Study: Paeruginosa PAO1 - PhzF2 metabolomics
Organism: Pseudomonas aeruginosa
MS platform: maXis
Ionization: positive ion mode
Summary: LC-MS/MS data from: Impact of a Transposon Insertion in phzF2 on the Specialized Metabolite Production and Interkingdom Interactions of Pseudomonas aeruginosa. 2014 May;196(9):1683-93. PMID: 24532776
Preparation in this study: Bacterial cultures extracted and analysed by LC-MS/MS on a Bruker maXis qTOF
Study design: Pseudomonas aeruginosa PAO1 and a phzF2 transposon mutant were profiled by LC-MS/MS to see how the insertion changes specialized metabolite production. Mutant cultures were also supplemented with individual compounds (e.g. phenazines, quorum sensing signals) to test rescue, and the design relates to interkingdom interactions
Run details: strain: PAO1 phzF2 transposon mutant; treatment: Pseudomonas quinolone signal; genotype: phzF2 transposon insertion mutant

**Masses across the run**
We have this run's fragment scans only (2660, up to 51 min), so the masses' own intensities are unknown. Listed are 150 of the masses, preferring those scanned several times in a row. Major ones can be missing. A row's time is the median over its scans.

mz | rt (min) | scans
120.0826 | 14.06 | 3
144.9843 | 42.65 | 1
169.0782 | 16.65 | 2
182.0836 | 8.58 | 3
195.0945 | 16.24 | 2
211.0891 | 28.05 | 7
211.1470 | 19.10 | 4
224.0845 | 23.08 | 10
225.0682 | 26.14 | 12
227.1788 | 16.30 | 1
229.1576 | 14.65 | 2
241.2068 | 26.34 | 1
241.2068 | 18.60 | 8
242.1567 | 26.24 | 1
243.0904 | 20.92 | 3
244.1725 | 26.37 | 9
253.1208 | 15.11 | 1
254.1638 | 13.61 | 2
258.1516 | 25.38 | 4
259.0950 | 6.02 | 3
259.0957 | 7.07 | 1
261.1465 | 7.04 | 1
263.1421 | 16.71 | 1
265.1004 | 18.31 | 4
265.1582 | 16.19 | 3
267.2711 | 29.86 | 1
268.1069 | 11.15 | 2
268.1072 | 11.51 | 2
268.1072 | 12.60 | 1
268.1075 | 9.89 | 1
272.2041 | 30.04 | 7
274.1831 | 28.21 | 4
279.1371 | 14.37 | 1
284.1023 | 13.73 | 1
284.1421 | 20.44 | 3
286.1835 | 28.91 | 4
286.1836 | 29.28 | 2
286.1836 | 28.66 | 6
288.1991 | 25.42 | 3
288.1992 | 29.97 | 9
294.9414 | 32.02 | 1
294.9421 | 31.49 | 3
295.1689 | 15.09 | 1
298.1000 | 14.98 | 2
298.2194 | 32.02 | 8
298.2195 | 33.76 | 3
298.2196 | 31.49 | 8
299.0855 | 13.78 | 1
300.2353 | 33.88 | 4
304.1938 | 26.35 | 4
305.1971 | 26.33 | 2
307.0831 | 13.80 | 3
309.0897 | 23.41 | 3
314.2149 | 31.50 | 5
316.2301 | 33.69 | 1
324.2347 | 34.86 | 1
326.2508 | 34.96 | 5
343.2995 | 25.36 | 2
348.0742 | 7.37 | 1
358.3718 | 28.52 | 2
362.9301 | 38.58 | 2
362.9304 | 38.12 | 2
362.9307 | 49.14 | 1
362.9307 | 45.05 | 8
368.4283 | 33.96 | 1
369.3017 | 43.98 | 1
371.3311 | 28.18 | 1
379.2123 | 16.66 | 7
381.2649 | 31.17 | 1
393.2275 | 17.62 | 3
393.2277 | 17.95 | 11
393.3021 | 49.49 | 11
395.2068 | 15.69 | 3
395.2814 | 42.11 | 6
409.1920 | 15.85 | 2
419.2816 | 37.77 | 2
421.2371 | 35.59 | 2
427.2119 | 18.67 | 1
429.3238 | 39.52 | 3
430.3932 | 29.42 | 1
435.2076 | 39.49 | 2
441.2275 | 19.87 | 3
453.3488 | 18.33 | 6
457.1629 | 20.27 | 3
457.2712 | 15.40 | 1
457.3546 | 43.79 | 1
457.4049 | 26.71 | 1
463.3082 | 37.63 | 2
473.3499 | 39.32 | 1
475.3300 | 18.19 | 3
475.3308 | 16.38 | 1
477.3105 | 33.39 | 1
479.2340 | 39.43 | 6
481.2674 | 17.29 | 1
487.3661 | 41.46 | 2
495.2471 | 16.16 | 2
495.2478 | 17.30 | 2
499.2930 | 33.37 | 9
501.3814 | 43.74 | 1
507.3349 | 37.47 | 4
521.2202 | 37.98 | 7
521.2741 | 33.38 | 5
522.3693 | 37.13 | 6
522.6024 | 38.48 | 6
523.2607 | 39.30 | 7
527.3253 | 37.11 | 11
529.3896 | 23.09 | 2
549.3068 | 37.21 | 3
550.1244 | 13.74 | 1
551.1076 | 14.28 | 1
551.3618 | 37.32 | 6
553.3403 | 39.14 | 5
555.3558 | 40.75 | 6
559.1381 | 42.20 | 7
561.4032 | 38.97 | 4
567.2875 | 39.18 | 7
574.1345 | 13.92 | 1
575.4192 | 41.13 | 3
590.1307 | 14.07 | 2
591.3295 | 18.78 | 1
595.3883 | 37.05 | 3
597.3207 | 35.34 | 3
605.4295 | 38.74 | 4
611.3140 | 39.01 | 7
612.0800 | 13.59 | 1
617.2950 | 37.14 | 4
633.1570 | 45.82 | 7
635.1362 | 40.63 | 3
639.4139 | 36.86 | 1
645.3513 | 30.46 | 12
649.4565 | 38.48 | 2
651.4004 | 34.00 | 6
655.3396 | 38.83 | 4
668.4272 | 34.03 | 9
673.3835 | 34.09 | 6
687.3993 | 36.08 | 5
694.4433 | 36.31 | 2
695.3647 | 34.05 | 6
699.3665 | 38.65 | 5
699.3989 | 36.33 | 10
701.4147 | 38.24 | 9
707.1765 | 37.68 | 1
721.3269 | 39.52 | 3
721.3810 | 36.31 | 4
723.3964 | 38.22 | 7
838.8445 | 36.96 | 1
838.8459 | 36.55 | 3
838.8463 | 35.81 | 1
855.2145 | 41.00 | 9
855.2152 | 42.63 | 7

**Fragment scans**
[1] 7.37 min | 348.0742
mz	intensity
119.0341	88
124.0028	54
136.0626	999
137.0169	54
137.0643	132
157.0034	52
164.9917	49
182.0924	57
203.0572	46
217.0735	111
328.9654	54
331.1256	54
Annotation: adenosine 5'-monophosphate, Nc1ncnc2c1ncn2C1OC(COP(=O)(O)O)C(O)C1O or a close isomer (C10H14N5O7P, [M+H]+). Likely class: Purine nucleotides.
Structure candidates for C10H14N5O7P [M+H]+, most likely first: adenosine 5'-monophosphate, Nc1ncnc2c1ncn2C1OC(COP(=O)(O)O)C(O)C1O: 0.44 | 2'-Adenylic acid, Nc1ncnc2c1ncn2C1OC(CO)C(O)C1OP(=O)(O)O: 0.18 | 3'-AMP, Nc1ncnc2c1ncn2C1OC(CO)C(OP(=O)(O)O)C1O: 0.17 | Nc1ncnc2c1ncn2C1OC(CO)C(O)(P(=O)(O)O)C1O: 0.03 | none of these: 0.18
Fragment ions: m/z 182.0924 C8H12N3O2+ | m/z 217.0735 C8H14N2O3P+

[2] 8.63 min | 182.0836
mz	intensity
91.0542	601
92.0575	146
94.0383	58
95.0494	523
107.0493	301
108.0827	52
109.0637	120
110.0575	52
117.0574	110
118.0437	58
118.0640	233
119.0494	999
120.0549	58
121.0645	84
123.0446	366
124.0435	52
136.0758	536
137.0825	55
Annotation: Tentatively Tyrosine, NC(Cc1ccc(O)cc1)C(=O)O (C9H11NO3, [M+H]+).
Structure candidates for C9H11NO3 [M+H]+, most likely first: Tyrosine, NC(Cc1ccc(O)cc1)C(=O)O: 0.60 | none of these: 0.40
Fragment ions: m/z 91.0542 C7H7+ loss of C2H5NO3 | m/z 95.0494 C6H7O+ loss of C3H5NO2 | m/z 107.0493 C7H7O+ loss of C2H5NO2 | m/z 109.0637 C7H9O+ loss of C2H3NO2 | m/z 118.0640 C8H8N+ loss of CH2O2 + H2O | m/z 119.0494 C8H7O+ loss of CH5NO2 | m/z 121.0645 C8H9O+ loss of CH3NO2 | m/z 123.0446 C7H7O2+ loss of C2H5NO | m/z 136.0758 C8H10NO+ loss of CH2O2

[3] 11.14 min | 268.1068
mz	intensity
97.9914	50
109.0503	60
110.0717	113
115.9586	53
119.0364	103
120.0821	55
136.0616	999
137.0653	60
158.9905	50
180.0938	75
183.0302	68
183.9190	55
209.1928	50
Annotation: Tentatively Adenosine, Nc1ncnc2c1ncn2C1OC(CO)C(O)C1O or a related isomer (C10H13N5O4, [M+H]+).
Structure candidates for C10H13N5O4 [M+H]+, most likely first: Adenosine, Nc1ncnc2c1ncn2C1OC(CO)C(O)C1O: 0.21 | 2-(hydroxymethyl)-5-(2-imino-1H-purin-9-yl)oxolane-3,4-diol, N=c1nc2c(c[nH]1)ncn2C1OC(CO)C(O)C1O: 0.03 | none of these: 0.76
Fragment ions: m/z 110.0717 C5H8N3+ | m/z 119.0364 C5H3N4+ | m/z 120.0821 C8H10N+ | m/z 136.0616 C5H6N5+

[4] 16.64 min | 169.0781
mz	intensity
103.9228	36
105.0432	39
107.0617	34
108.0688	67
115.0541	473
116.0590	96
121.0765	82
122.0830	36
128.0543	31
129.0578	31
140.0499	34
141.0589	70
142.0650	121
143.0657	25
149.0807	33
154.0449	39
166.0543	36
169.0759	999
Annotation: Tentatively Norharman, c1ccc2c(c1)[nH]c1cnccc12 or a related isomer (C11H8N2, [M+H]+).
Structure candidates for C11H8N2 [M+H]+, most likely first: Norharman, c1ccc2c(c1)[nH]c1cnccc12: 0.22 | Carboline, c1ccc2c(c1)[nH]c1ncccc12: 0.12 | none of these: 0.66
Fragment ions: m/z 105.0432 C6H5N2+ loss of C5H4 | m/z 115.0541 C9H7+ loss of C2H2N2 | m/z 140.0499 C10H6N+ loss of CH3N | m/z 142.0650 C10H8N+ loss of HCN | m/z 169.0759 C11H9N2+ precursor

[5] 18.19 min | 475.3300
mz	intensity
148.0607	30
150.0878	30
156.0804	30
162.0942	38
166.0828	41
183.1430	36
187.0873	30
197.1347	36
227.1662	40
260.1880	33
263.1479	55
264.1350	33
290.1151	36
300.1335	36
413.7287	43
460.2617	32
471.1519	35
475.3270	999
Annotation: Tentatively O=C1CCCCC(=O)NCCCCCCNC(=O)CCCCC(=O)NCCCCCCN1 (C24H44N4O4, [M+Na]+). Another ion of the same compound would help confirm this.
Fragment ions: m/z 148.0607 C5H10NO4+ | m/z 156.0804 C11H10N+ | m/z 187.0873 C11H11N2O+ | m/z 227.1662 C13H23O3+ | m/z 264.1350 C13H18N3O3+ | m/z 475.3270 C24H44N4NaO4+ precursor

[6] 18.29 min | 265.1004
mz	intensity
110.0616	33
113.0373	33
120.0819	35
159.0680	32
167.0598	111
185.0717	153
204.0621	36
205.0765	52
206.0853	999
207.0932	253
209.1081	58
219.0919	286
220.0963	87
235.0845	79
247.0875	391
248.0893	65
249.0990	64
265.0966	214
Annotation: Likely Perlolyrine, OCc1ccc(-c2nccc3c2[nH]c2ccccc23)o1 (C16H12N2O2, [M+H]+).
Structure candidates for C16H12N2O2 [M+H]+, most likely first: Perlolyrine, OCc1ccc(-c2nccc3c2[nH]c2ccccc23)o1: 0.73 | none of these: 0.27
Fragment ions: m/z 167.0598 C11H7N2+ from *c1nccc2c1[nH]c1ccccc12 | m/z 185.0717 C11H9N2O+ loss of C5H4O | m/z 205.0765 C14H9N2+ loss of C2H4O2 | m/z 207.0932 C14H11N2+ loss of C2H2O2 | m/z 209.1081 C14H13N2+ loss of C2O2 | m/z 219.0919 C15H11N2+ loss of CH2O2 | m/z 235.0845 C15H11N2O+ loss of CH2O | m/z 247.0875 C16H11N2O+ loss of H2O | m/z 265.0966 C16H13N2O2+ precursor

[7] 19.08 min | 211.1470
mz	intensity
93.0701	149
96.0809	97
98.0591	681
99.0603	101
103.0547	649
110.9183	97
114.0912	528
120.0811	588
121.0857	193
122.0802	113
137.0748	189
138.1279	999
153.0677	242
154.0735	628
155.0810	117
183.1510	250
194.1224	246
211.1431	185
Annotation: Cyclo(proline-leucine), CC(C)CC1NC(=O)C2CCCN2C1=O or a close isomer (C11H18N2O2, [M+H]+).
Structure candidates for C11H18N2O2 [M+H]+, most likely first: Cyclo(proline-leucine), CC(C)CC1NC(=O)C2CCCN2C1=O: 0.13 | none of these: 0.87
Fragment ions: m/z 93.0701 C7H9+ | m/z 96.0809 C6H10N+ | m/z 98.0591 C5H8NO+ | m/z 103.0547 C8H7+ | m/z 114.0912 C6H12NO+ loss of C5H7NO | m/z 120.0811 C8H10N+ loss of C3H9NO2 | m/z 138.1279 C9H16N+ loss of C2H3NO2 | m/z 155.0810 C7H11N2O2+ loss of C4H8 | m/z 183.1510 C10H19N2O+ loss of CO | m/z 211.1431 C11H19N2O2+ precursor

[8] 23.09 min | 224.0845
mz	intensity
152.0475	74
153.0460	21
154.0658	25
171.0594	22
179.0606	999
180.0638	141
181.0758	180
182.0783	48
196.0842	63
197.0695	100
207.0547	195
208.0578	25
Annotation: Best structure, with high confidence: phenazine-1-carboxamide, NC(=O)c1cccc2nc3ccccc3nc12 (C13H9N3O, [M+H]+).
Structure candidates for C13H9N3O [M+H]+, most likely first: phenazine-1-carboxamide, NC(=O)c1cccc2nc3ccccc3nc12: 0.93 | none of these: 0.07
Fragment ions: m/z 179.0606 C12H7N2+ loss of CH3NO | m/z 181.0758 C12H9N2+ loss of HNCO | m/z 197.0695 C12H9N2O+ loss of HCN | m/z 207.0547 C13H7N2O+ loss of NH3

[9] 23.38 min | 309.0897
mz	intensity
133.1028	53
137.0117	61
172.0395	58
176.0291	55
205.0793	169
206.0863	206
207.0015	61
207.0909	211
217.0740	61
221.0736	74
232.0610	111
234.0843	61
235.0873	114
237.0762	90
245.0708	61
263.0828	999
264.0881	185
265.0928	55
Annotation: Likely Flazin, O=C(O)c1cc2c([nH]c3ccccc32)c(-c2ccc(CO)o2)n1 (C17H12N2O4, [M+H]+). Likely class: Harmala alkaloids.
Structure candidates for C17H12N2O4 [M+H]+, most likely first: Flazin, O=C(O)c1cc2c([nH]c3ccccc32)c(-c2ccc(CO)o2)n1: 0.79 | none of these: 0.21
Fragment ions: m/z 172.0395 C10H6NO2+ | m/z 207.0909 C14H11N2+ | m/z 232.0610 C12H10NO4+ loss of C5H3N | m/z 235.0873 C15H11N2O+ loss of C2H2O3 | m/z 245.0708 C16H9N2O+ loss of CH2O2 + H2O | m/z 263.0828 C16H11N2O2+ loss of CH2O2

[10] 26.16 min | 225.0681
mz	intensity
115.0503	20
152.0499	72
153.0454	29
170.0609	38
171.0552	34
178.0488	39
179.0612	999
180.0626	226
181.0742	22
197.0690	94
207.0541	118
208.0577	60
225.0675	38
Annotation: phenazine-1-carboxylic acid, C13H8N2O2, [M+H]+, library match (level 2). SMILES c12ccccc1nc1cccc(C(=O)O)c1n2.
Fragment ions: m/z 152.0499 C11H6N+ loss of C2H3NO2 | m/z 170.0609 C11H8NO+ loss of C2HNO | m/z 171.0552 C10H7N2O+ loss of C3H2O | m/z 179.0612 C12H7N2+ loss of CH2O2 | m/z 207.0541 C13H7N2O+ loss of H2O | m/z 225.0675 C13H9N2O2+ precursor

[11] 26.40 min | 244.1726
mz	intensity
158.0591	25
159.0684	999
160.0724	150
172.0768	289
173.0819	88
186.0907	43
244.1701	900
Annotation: Best structure, with high confidence: HHQ, CCCCCCCc1cc(=O)c2ccccc2[nH]1 (C16H21NO, [M+H]+).
Structure candidates for C16H21NO [M+H]+, most likely first: HHQ, CCCCCCCc1cc(=O)c2ccccc2[nH]1: 1.00 | none of these: 0.00
Fragment ions: m/z 172.0768 C11H10NO+ from *CCc1cc(=O)c2ccccc2[nH]1 | m/z 186.0907 C12H12NO+ from *CCCc1cc(=O)c2ccccc2[nH]1 | m/z 244.1701 C16H22NO+ precursor

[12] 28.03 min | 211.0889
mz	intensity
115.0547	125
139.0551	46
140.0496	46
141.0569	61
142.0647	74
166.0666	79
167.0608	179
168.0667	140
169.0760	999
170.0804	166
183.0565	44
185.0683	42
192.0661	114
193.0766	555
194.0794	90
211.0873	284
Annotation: Best structure, with high confidence: 1-acetyl beta carboline, CC(=O)c1nccc2c1[nH]c1ccccc12 (C13H10N2O, [M+H]+).
Structure candidates for C13H10N2O [M+H]+, most likely first: 1-acetyl beta carboline, CC(=O)c1nccc2c1[nH]c1ccccc12: 0.94 | none of these: 0.06
Fragment ions: m/z 115.0547 C9H7+ loss of C4H4N2O | m/z 139.0551 C11H7+ loss of C2H4N2O | m/z 140.0496 C10H6N+ loss of C3H5NO | m/z 142.0647 C10H8N+ loss of C3H3NO | m/z 166.0666 C12H8N+ loss of CH3NO | m/z 167.0608 C11H7N2+ loss of C2H4O | m/z 169.0760 C11H9N2+ loss of C2H2O | m/z 183.0565 C11H7N2O+ loss of C2H4 | m/z 193.0766 C13H9N2+ loss of H2O | m/z 211.0873 C13H11N2O+ precursor

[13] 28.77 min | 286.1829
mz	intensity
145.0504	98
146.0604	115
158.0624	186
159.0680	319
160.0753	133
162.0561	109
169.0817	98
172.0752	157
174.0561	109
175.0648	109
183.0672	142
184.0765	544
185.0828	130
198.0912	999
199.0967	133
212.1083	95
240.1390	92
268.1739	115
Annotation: Level 3: C18H23NO2 | [M+H]+ | Cc1c(O)c2ccccc2[n+]([O-])c1CC=CCCCCC or isomer.
Fragment ions: m/z 146.0604 C9H8NO+ | m/z 160.0753 C10H10NO+ | m/z 162.0561 C9H8NO2+ | m/z 172.0752 C11H10NO+ | m/z 174.0561 C10H8NO2+ | m/z 184.0765 C12H10NO+ | m/z 198.0912 C13H12NO+ loss of C5H12O | m/z 212.1083 C14H14NO+ loss of C4H10O | m/z 240.1390 C16H18NO+ loss of C2H6O

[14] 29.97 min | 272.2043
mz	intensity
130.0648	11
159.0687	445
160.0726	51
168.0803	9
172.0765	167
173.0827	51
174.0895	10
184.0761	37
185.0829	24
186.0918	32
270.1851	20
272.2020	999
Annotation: Tentatively 2-Nonylquinolin-4(1h)-One, CCCCCCCCCc1cc(=O)c2ccccc2[nH]1 (C18H25NO, [M+H]+). Likely class: Quinolines and derivatives.
Structure candidates for C18H25NO [M+H]+, most likely first: 2-Nonylquinolin-4(1h)-One, CCCCCCCCCc1cc(=O)c2ccccc2[nH]1: 0.65 | 3-methyl-2-octyl-1H-quinolin-4-one, CCCCCCCCc1[nH]c2ccccc2c(=O)c1C: 0.04 | none of these: 0.31
Fragment ions: m/z 172.0765 C11H10NO+ | m/z 186.0918 C12H12NO+ loss of C6H14 | m/z 272.2020 C18H26NO+ precursor

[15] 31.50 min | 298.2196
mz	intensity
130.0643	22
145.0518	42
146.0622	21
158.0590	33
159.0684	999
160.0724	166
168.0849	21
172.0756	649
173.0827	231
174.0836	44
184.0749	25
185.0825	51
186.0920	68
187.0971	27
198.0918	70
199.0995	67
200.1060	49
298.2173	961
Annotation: Tentatively CCCCCCCCC=CCc1cc(=O)c2ccccc2[nH]1 or a related isomer (C20H27NO, [M+H]+).
Fragment ions: m/z 172.0756 C11H10NO+ | m/z 186.0920 C12H12NO+ | m/z 198.0918 C13H12NO+ | m/z 200.1060 C13H14NO+ loss of C7H14 | m/z 298.2173 C20H28NO+ precursor

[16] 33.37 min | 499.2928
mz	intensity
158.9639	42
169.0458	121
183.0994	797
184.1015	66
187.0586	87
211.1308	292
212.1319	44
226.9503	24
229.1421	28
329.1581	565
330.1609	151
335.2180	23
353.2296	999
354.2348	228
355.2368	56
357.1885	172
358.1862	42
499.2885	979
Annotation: Tentatively CCCCCCCC(CC(=O)O)OC(=O)CC(CCCCC)OC1OC(C)C(O)C(O)C1O or a related isomer (C24H44O9, [M+Na]+). Likely class: Fatty Acyls.
Structure candidates for C24H44O9 [M+Na]+, most likely first: CCCCCCCC(CC(=O)O)OC(=O)CC(CCCCC)OC1OC(C)C(O)C(O)C1O: 0.14 | CCCCCCCC(CC(=O)OC(CCCCC)CC(=O)O)OC1OC(C)C(O)C(O)C1O (in silico): 0.05 | none of these: 0.81
Fragment ions: m/z 169.0458 C6H10NaO4+ | m/z 183.0994 C8H16NaO3+ | m/z 211.1308 C10H20NaO3+ | m/z 353.2296 C18H34NaO5+ | m/z 499.2885 C24H44NaO9+ precursor

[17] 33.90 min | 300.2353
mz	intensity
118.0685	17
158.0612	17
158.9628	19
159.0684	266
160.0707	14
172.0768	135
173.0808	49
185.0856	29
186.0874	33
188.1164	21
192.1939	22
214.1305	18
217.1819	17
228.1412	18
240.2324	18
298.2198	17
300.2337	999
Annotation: Tentatively 2-Undecyl-4(1H)-quinolinone, CCCCCCCCCCCc1cc(=O)c2ccccc2[nH]1 or a related isomer (C20H29NO, [M+H]+).
Fragment ions: m/z 158.0612 C10H8NO+ | m/z 172.0768 C11H10NO+ | m/z 300.2337 C20H30NO+ precursor

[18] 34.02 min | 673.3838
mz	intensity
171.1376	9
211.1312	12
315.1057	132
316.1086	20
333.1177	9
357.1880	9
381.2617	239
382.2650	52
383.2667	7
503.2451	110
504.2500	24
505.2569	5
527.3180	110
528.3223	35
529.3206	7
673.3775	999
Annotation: Tentatively Rha-Rha-C10-C10, CCCCCCCC(CC(=O)O)OC(=O)CC(CCCCCCC)OC1OC(C)C(O)C(O)C1OC1OC(C)C(O)C(O)C1O or a related isomer (C32H58O13, [M+Na]+).
Fragment ions: m/z 527.3180 C26H48NaO9+ | m/z 673.3775 C32H58NaO13+ precursor

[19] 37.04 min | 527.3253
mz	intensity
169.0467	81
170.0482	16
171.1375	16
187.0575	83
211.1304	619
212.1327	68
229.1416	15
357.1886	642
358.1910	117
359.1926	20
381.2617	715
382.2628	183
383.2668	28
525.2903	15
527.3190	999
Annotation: Likely Rha-C10-C10, CCCCCCCC(CC(=O)O)OC(=O)CC(CCCCCCC)OC1OC(C)C(O)C(O)C1O or a close isomer (C26H48O9, [M+Na]+).
Fragment ions: m/z 169.0467 C6H10NaO4+ | m/z 187.0575 C6H12NaO5+ | m/z 211.1304 C10H20NaO3+ | m/z 381.2617 C20H38NaO5+ | m/z 527.3190 C26H48NaO9+ precursor

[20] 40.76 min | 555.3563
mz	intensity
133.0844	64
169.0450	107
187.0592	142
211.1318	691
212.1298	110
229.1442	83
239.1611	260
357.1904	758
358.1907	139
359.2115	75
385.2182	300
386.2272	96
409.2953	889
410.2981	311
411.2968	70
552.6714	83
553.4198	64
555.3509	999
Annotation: Tentatively CCCCCCCCCC(CC(=O)O)OC(=O)CC(CCCCCCC)OC1OC(C)C(O)C(O)C1O or a related isomer (C28H52O9, [M+Na]+).
Structure candidates for C28H52O9 [M+Na]+, most likely first: CCCCCCCCCC(CC(=O)O)OC(=O)CC(CCCCCCC)OC1OC(C)C(O)C(O)C1O: 0.40 | CCCCCCCCCC(CC(=O)OC(CCCCCCC)CC(=O)O)OC1OC(C)C(O)C(O)C1O: 0.15 | none of these: 0.45
Fragment ions: m/z 133.0844 C6H13O3+ | m/z 229.1442 C12H21O4+ | m/z 239.1611 C12H24NaO3+ | m/z 385.2182 C18H34NaO7+ | m/z 411.2968 C20H43O8+ | m/z 555.3509 C28H52NaO9+ precursor

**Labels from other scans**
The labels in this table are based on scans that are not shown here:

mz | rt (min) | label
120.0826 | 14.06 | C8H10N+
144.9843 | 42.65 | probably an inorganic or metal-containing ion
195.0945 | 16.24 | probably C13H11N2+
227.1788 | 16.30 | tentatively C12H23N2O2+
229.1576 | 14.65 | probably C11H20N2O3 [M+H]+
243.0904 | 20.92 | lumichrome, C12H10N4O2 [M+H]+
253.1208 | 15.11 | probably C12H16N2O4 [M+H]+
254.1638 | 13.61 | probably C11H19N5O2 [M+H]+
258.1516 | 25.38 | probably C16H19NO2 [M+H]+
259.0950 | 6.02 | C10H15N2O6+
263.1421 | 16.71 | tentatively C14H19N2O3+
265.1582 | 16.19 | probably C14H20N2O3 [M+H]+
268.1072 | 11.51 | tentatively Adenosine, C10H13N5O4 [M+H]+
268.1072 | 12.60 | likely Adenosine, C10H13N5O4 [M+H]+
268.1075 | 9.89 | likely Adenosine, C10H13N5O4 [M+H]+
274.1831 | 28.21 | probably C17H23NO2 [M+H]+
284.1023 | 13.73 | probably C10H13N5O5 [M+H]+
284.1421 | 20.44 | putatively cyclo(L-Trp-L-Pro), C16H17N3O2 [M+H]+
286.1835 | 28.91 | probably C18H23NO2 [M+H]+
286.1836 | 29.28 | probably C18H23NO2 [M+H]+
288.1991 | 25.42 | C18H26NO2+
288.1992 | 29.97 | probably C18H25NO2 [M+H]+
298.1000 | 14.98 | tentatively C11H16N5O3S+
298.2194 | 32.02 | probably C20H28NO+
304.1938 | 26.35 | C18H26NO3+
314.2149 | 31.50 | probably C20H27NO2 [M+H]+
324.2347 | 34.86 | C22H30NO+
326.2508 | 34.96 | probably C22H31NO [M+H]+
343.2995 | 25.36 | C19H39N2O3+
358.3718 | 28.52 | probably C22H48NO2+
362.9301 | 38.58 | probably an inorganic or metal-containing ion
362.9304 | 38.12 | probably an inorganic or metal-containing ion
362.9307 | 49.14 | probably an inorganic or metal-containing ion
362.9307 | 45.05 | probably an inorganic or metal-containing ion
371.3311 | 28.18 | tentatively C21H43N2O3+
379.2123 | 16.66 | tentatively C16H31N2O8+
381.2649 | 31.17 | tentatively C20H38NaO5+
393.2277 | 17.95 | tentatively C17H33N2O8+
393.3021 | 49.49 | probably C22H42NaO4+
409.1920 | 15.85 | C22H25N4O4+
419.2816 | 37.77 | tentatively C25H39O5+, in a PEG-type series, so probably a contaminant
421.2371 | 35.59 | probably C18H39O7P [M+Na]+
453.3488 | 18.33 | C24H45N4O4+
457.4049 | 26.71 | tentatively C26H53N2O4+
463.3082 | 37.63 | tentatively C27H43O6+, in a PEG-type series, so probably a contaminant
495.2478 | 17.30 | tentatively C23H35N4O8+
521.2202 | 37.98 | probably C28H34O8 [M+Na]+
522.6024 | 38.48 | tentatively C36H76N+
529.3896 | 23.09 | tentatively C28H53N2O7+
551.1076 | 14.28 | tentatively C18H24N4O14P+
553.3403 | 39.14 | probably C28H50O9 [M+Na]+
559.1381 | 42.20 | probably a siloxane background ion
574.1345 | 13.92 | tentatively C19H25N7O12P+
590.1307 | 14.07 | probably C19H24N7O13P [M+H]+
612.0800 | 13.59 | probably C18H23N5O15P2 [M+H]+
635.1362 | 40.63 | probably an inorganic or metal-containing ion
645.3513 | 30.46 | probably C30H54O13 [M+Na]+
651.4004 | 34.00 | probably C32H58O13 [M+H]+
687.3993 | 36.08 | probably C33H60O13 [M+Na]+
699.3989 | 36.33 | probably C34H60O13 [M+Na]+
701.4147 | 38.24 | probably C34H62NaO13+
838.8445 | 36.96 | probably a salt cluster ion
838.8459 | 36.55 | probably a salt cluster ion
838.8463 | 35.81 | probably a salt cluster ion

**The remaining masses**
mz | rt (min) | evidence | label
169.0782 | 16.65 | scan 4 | tentatively Norharman or an isomer, C11H8N2 [M+H]+
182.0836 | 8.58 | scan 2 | tentatively Tyrosine, C9H11NO3 [M+H]+
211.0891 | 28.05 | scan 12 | 1-acetyl beta carboline, C13H10N2O [M+H]+
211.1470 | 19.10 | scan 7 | Cyclo(proline-leucine) or an isomer, C11H18N2O2 [M+H]+
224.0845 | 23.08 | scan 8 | phenazine-1-carboxamide, C13H9N3O [M+H]+
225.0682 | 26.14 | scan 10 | putatively phenazine-1-carboxylic acid, C13H8N2O2 [M+H]+
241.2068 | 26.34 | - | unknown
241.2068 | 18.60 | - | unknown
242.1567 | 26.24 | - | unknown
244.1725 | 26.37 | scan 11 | HHQ, C16H21NO [M+H]+
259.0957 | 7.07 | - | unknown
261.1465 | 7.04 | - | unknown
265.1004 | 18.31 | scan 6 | likely Perlolyrine, C16H12N2O2 [M+H]+
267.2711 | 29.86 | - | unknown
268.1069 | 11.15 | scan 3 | tentatively Adenosine or an isomer, C10H13N5O4 [M+H]+
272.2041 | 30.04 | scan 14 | tentatively 2-Nonylquinolin-4(1h)-One, C18H25NO [M+H]+
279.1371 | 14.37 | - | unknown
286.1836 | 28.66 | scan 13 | tentatively CCCCCC=CCc1c(C)c(O)c2ccccc2[n+]1[O-] or an isomer, C18H23NO2 [M+H]+
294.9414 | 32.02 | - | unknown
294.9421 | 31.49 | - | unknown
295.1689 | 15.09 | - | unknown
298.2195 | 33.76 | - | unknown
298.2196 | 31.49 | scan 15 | tentatively CCCCCCCCC=CCc1cc(=O)c2ccccc2[nH]1 or an isomer, C20H27NO [M+H]+
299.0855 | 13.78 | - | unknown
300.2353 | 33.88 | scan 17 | tentatively 2-Undecyl-4(1H)-quinolinone or an isomer, C20H29NO [M+H]+
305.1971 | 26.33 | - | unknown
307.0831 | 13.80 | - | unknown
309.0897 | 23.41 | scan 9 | likely Flazin, C17H12N2O4 [M+H]+
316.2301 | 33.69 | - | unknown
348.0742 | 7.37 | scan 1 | adenosine 5'-monophosphate or an isomer, C10H14N5O7P [M+H]+
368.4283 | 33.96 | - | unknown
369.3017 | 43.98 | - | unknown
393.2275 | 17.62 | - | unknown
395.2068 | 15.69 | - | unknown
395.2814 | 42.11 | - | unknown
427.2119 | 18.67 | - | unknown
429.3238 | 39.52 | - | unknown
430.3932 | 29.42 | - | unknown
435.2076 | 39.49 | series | probably a PEG-type polymer or detergent, one of a series with steps of C2H4O
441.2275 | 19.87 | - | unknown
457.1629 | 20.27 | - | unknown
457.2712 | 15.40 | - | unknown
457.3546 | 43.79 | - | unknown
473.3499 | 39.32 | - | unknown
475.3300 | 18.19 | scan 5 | tentatively O=C1CCCCC(=O)NCCCCCCNC(=O)CCCCC(=O)NCCCCCCN1, C24H44N4O4 [M+Na]+, usually a lab contaminant
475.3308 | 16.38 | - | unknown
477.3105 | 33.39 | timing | probably [M+H]+ of the molecule that gives 499.2930 (C24H44O9)
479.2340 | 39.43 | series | probably a PEG-type polymer or detergent, one of a series with steps of C2H4O
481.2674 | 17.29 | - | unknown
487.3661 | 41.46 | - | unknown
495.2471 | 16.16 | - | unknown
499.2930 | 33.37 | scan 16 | tentatively CCCCCCCC(CC(=O)O)OC(=O)CC(CCCCC)OC1OC(C)C(O)C(O)C1O or an isomer, C24H44O9 [M+Na]+
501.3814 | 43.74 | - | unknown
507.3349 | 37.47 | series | probably a PEG-type polymer or detergent, one of a series with steps of C2H4O
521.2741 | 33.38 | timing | probably [M+2Na-H]+ of the molecule that gives 499.2930 (C24H44O9)
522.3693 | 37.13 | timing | probably [M+NH4]+ of the molecule that gives 527.3253 (likely Rha-C10-C10 or an isomer)
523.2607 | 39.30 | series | probably a PEG-type polymer or detergent, one of a series with steps of C2H4O
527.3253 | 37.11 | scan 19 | likely Rha-C10-C10 or an isomer, C26H48O9 [M+Na]+
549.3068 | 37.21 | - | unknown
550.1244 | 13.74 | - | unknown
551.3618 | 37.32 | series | probably a PEG-type polymer or detergent, one of a series with steps of C2H4O
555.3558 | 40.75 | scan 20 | tentatively CCCCCCCCCC(CC(=O)O)OC(=O)CC(CCCCCCC)OC1OC(C)C(O)C(O)C1O or an isomer, C28H52O9 [M+Na]+
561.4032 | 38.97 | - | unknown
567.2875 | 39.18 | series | probably a PEG-type polymer or detergent, one of a series with steps of C2H4O
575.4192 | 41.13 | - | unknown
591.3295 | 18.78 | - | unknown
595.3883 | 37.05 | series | probably a PEG-type polymer or detergent, one of a series with steps of C2H4O
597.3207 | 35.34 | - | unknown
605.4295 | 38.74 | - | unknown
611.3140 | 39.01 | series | probably a PEG-type polymer or detergent, one of a series with steps of C2H4O
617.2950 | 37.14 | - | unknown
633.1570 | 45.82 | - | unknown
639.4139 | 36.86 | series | probably a PEG-type polymer or detergent, one of a series with steps of C2H4O
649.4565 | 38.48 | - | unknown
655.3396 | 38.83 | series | probably a PEG-type polymer or detergent, one of a series with steps of C2H4O
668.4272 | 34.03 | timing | probably [M+NH4]+ of the molecule that gives 673.3835 (tentatively Rha-Rha-C10-C10 or an isomer)
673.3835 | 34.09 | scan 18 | tentatively Rha-Rha-C10-C10 or an isomer, C32H58O13 [M+Na]+
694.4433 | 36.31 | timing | probably [M+NH4]+ of the molecule that gives 699.3989 (C34H60O13)
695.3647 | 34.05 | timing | probably [M+2Na-H]+ of the molecule that gives 673.3835 (tentatively Rha-Rha-C10-C10 or an isomer)
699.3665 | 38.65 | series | probably a PEG-type polymer or detergent, one of a series with steps of C2H4O
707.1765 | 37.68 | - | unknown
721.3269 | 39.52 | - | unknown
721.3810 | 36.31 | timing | probably [M+2Na-H]+ of the molecule that gives 699.3989 (C34H60O13)
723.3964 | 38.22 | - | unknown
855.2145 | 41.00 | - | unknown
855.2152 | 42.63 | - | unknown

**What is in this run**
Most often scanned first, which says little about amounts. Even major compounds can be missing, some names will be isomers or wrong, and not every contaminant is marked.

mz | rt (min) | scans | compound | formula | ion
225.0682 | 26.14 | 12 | putatively phenazine-1-carboxylic acid | C13H8N2O2 | [M+H]+
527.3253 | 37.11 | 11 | likely Rha-C10-C10 or an isomer | C26H48O9 | [M+Na]+
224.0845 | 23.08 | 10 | phenazine-1-carboxamide | C13H9N3O | [M+H]+
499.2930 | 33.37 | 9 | tentatively CCCCCCCC(CC(=O)O)OC(=O)CC(CCCCC)OC1OC(C)C(O)C(O)C1O or an isomer | C24H44O9 | [M+Na]+
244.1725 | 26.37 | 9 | HHQ | C16H21NO | [M+H]+
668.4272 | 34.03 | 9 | tentatively Rha-Rha-C10-C10 or an isomer | C32H58O13 | probably [M+NH4]+
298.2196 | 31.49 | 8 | tentatively CCCCCCCCC=CCc1cc(=O)c2ccccc2[nH]1 or an isomer | C20H27NO | [M+H]+
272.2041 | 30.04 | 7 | tentatively 2-Nonylquinolin-4(1h)-One | C18H25NO | [M+H]+
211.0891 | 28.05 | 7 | 1-acetyl beta carboline | C13H10N2O | [M+H]+
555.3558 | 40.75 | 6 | tentatively CCCCCCCCCC(CC(=O)O)OC(=O)CC(CCCCCCC)OC1OC(C)C(O)C(O)C1O or an isomer | C28H52O9 | [M+Na]+
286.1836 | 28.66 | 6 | tentatively CCCCCC=CCc1c(C)c(O)c2ccccc2[n+]1[O-] or an isomer | C18H23NO2 | [M+H]+
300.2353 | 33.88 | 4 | tentatively 2-Undecyl-4(1H)-quinolinone or an isomer | C20H29NO | [M+H]+
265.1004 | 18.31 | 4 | likely Perlolyrine | C16H12N2O2 | [M+H]+
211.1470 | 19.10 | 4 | Cyclo(proline-leucine) or an isomer | C11H18N2O2 | [M+H]+
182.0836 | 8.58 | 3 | tentatively Tyrosine | C9H11NO3 | [M+H]+
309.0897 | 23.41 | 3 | likely Flazin | C17H12N2O4 | [M+H]+
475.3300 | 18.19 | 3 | tentatively O=C1CCCCC(=O)NCCCCCCNC(=O)CCCCC(=O)NCCCCCCN1, usually a lab contaminant | C24H44N4O4 | [M+Na]+
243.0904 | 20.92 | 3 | lumichrome | C12H10N4O2 | [M+H]+
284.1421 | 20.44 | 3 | putatively cyclo(L-Trp-L-Pro) | C16H17N3O2 | [M+H]+
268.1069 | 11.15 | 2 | tentatively Adenosine or an isomer | C10H13N5O4 | [M+H]+
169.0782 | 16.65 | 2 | tentatively Norharman or an isomer | C11H8N2 | [M+H]+
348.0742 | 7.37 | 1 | adenosine 5'-monophosphate or an isomer | C10H14N5O7P | [M+H]+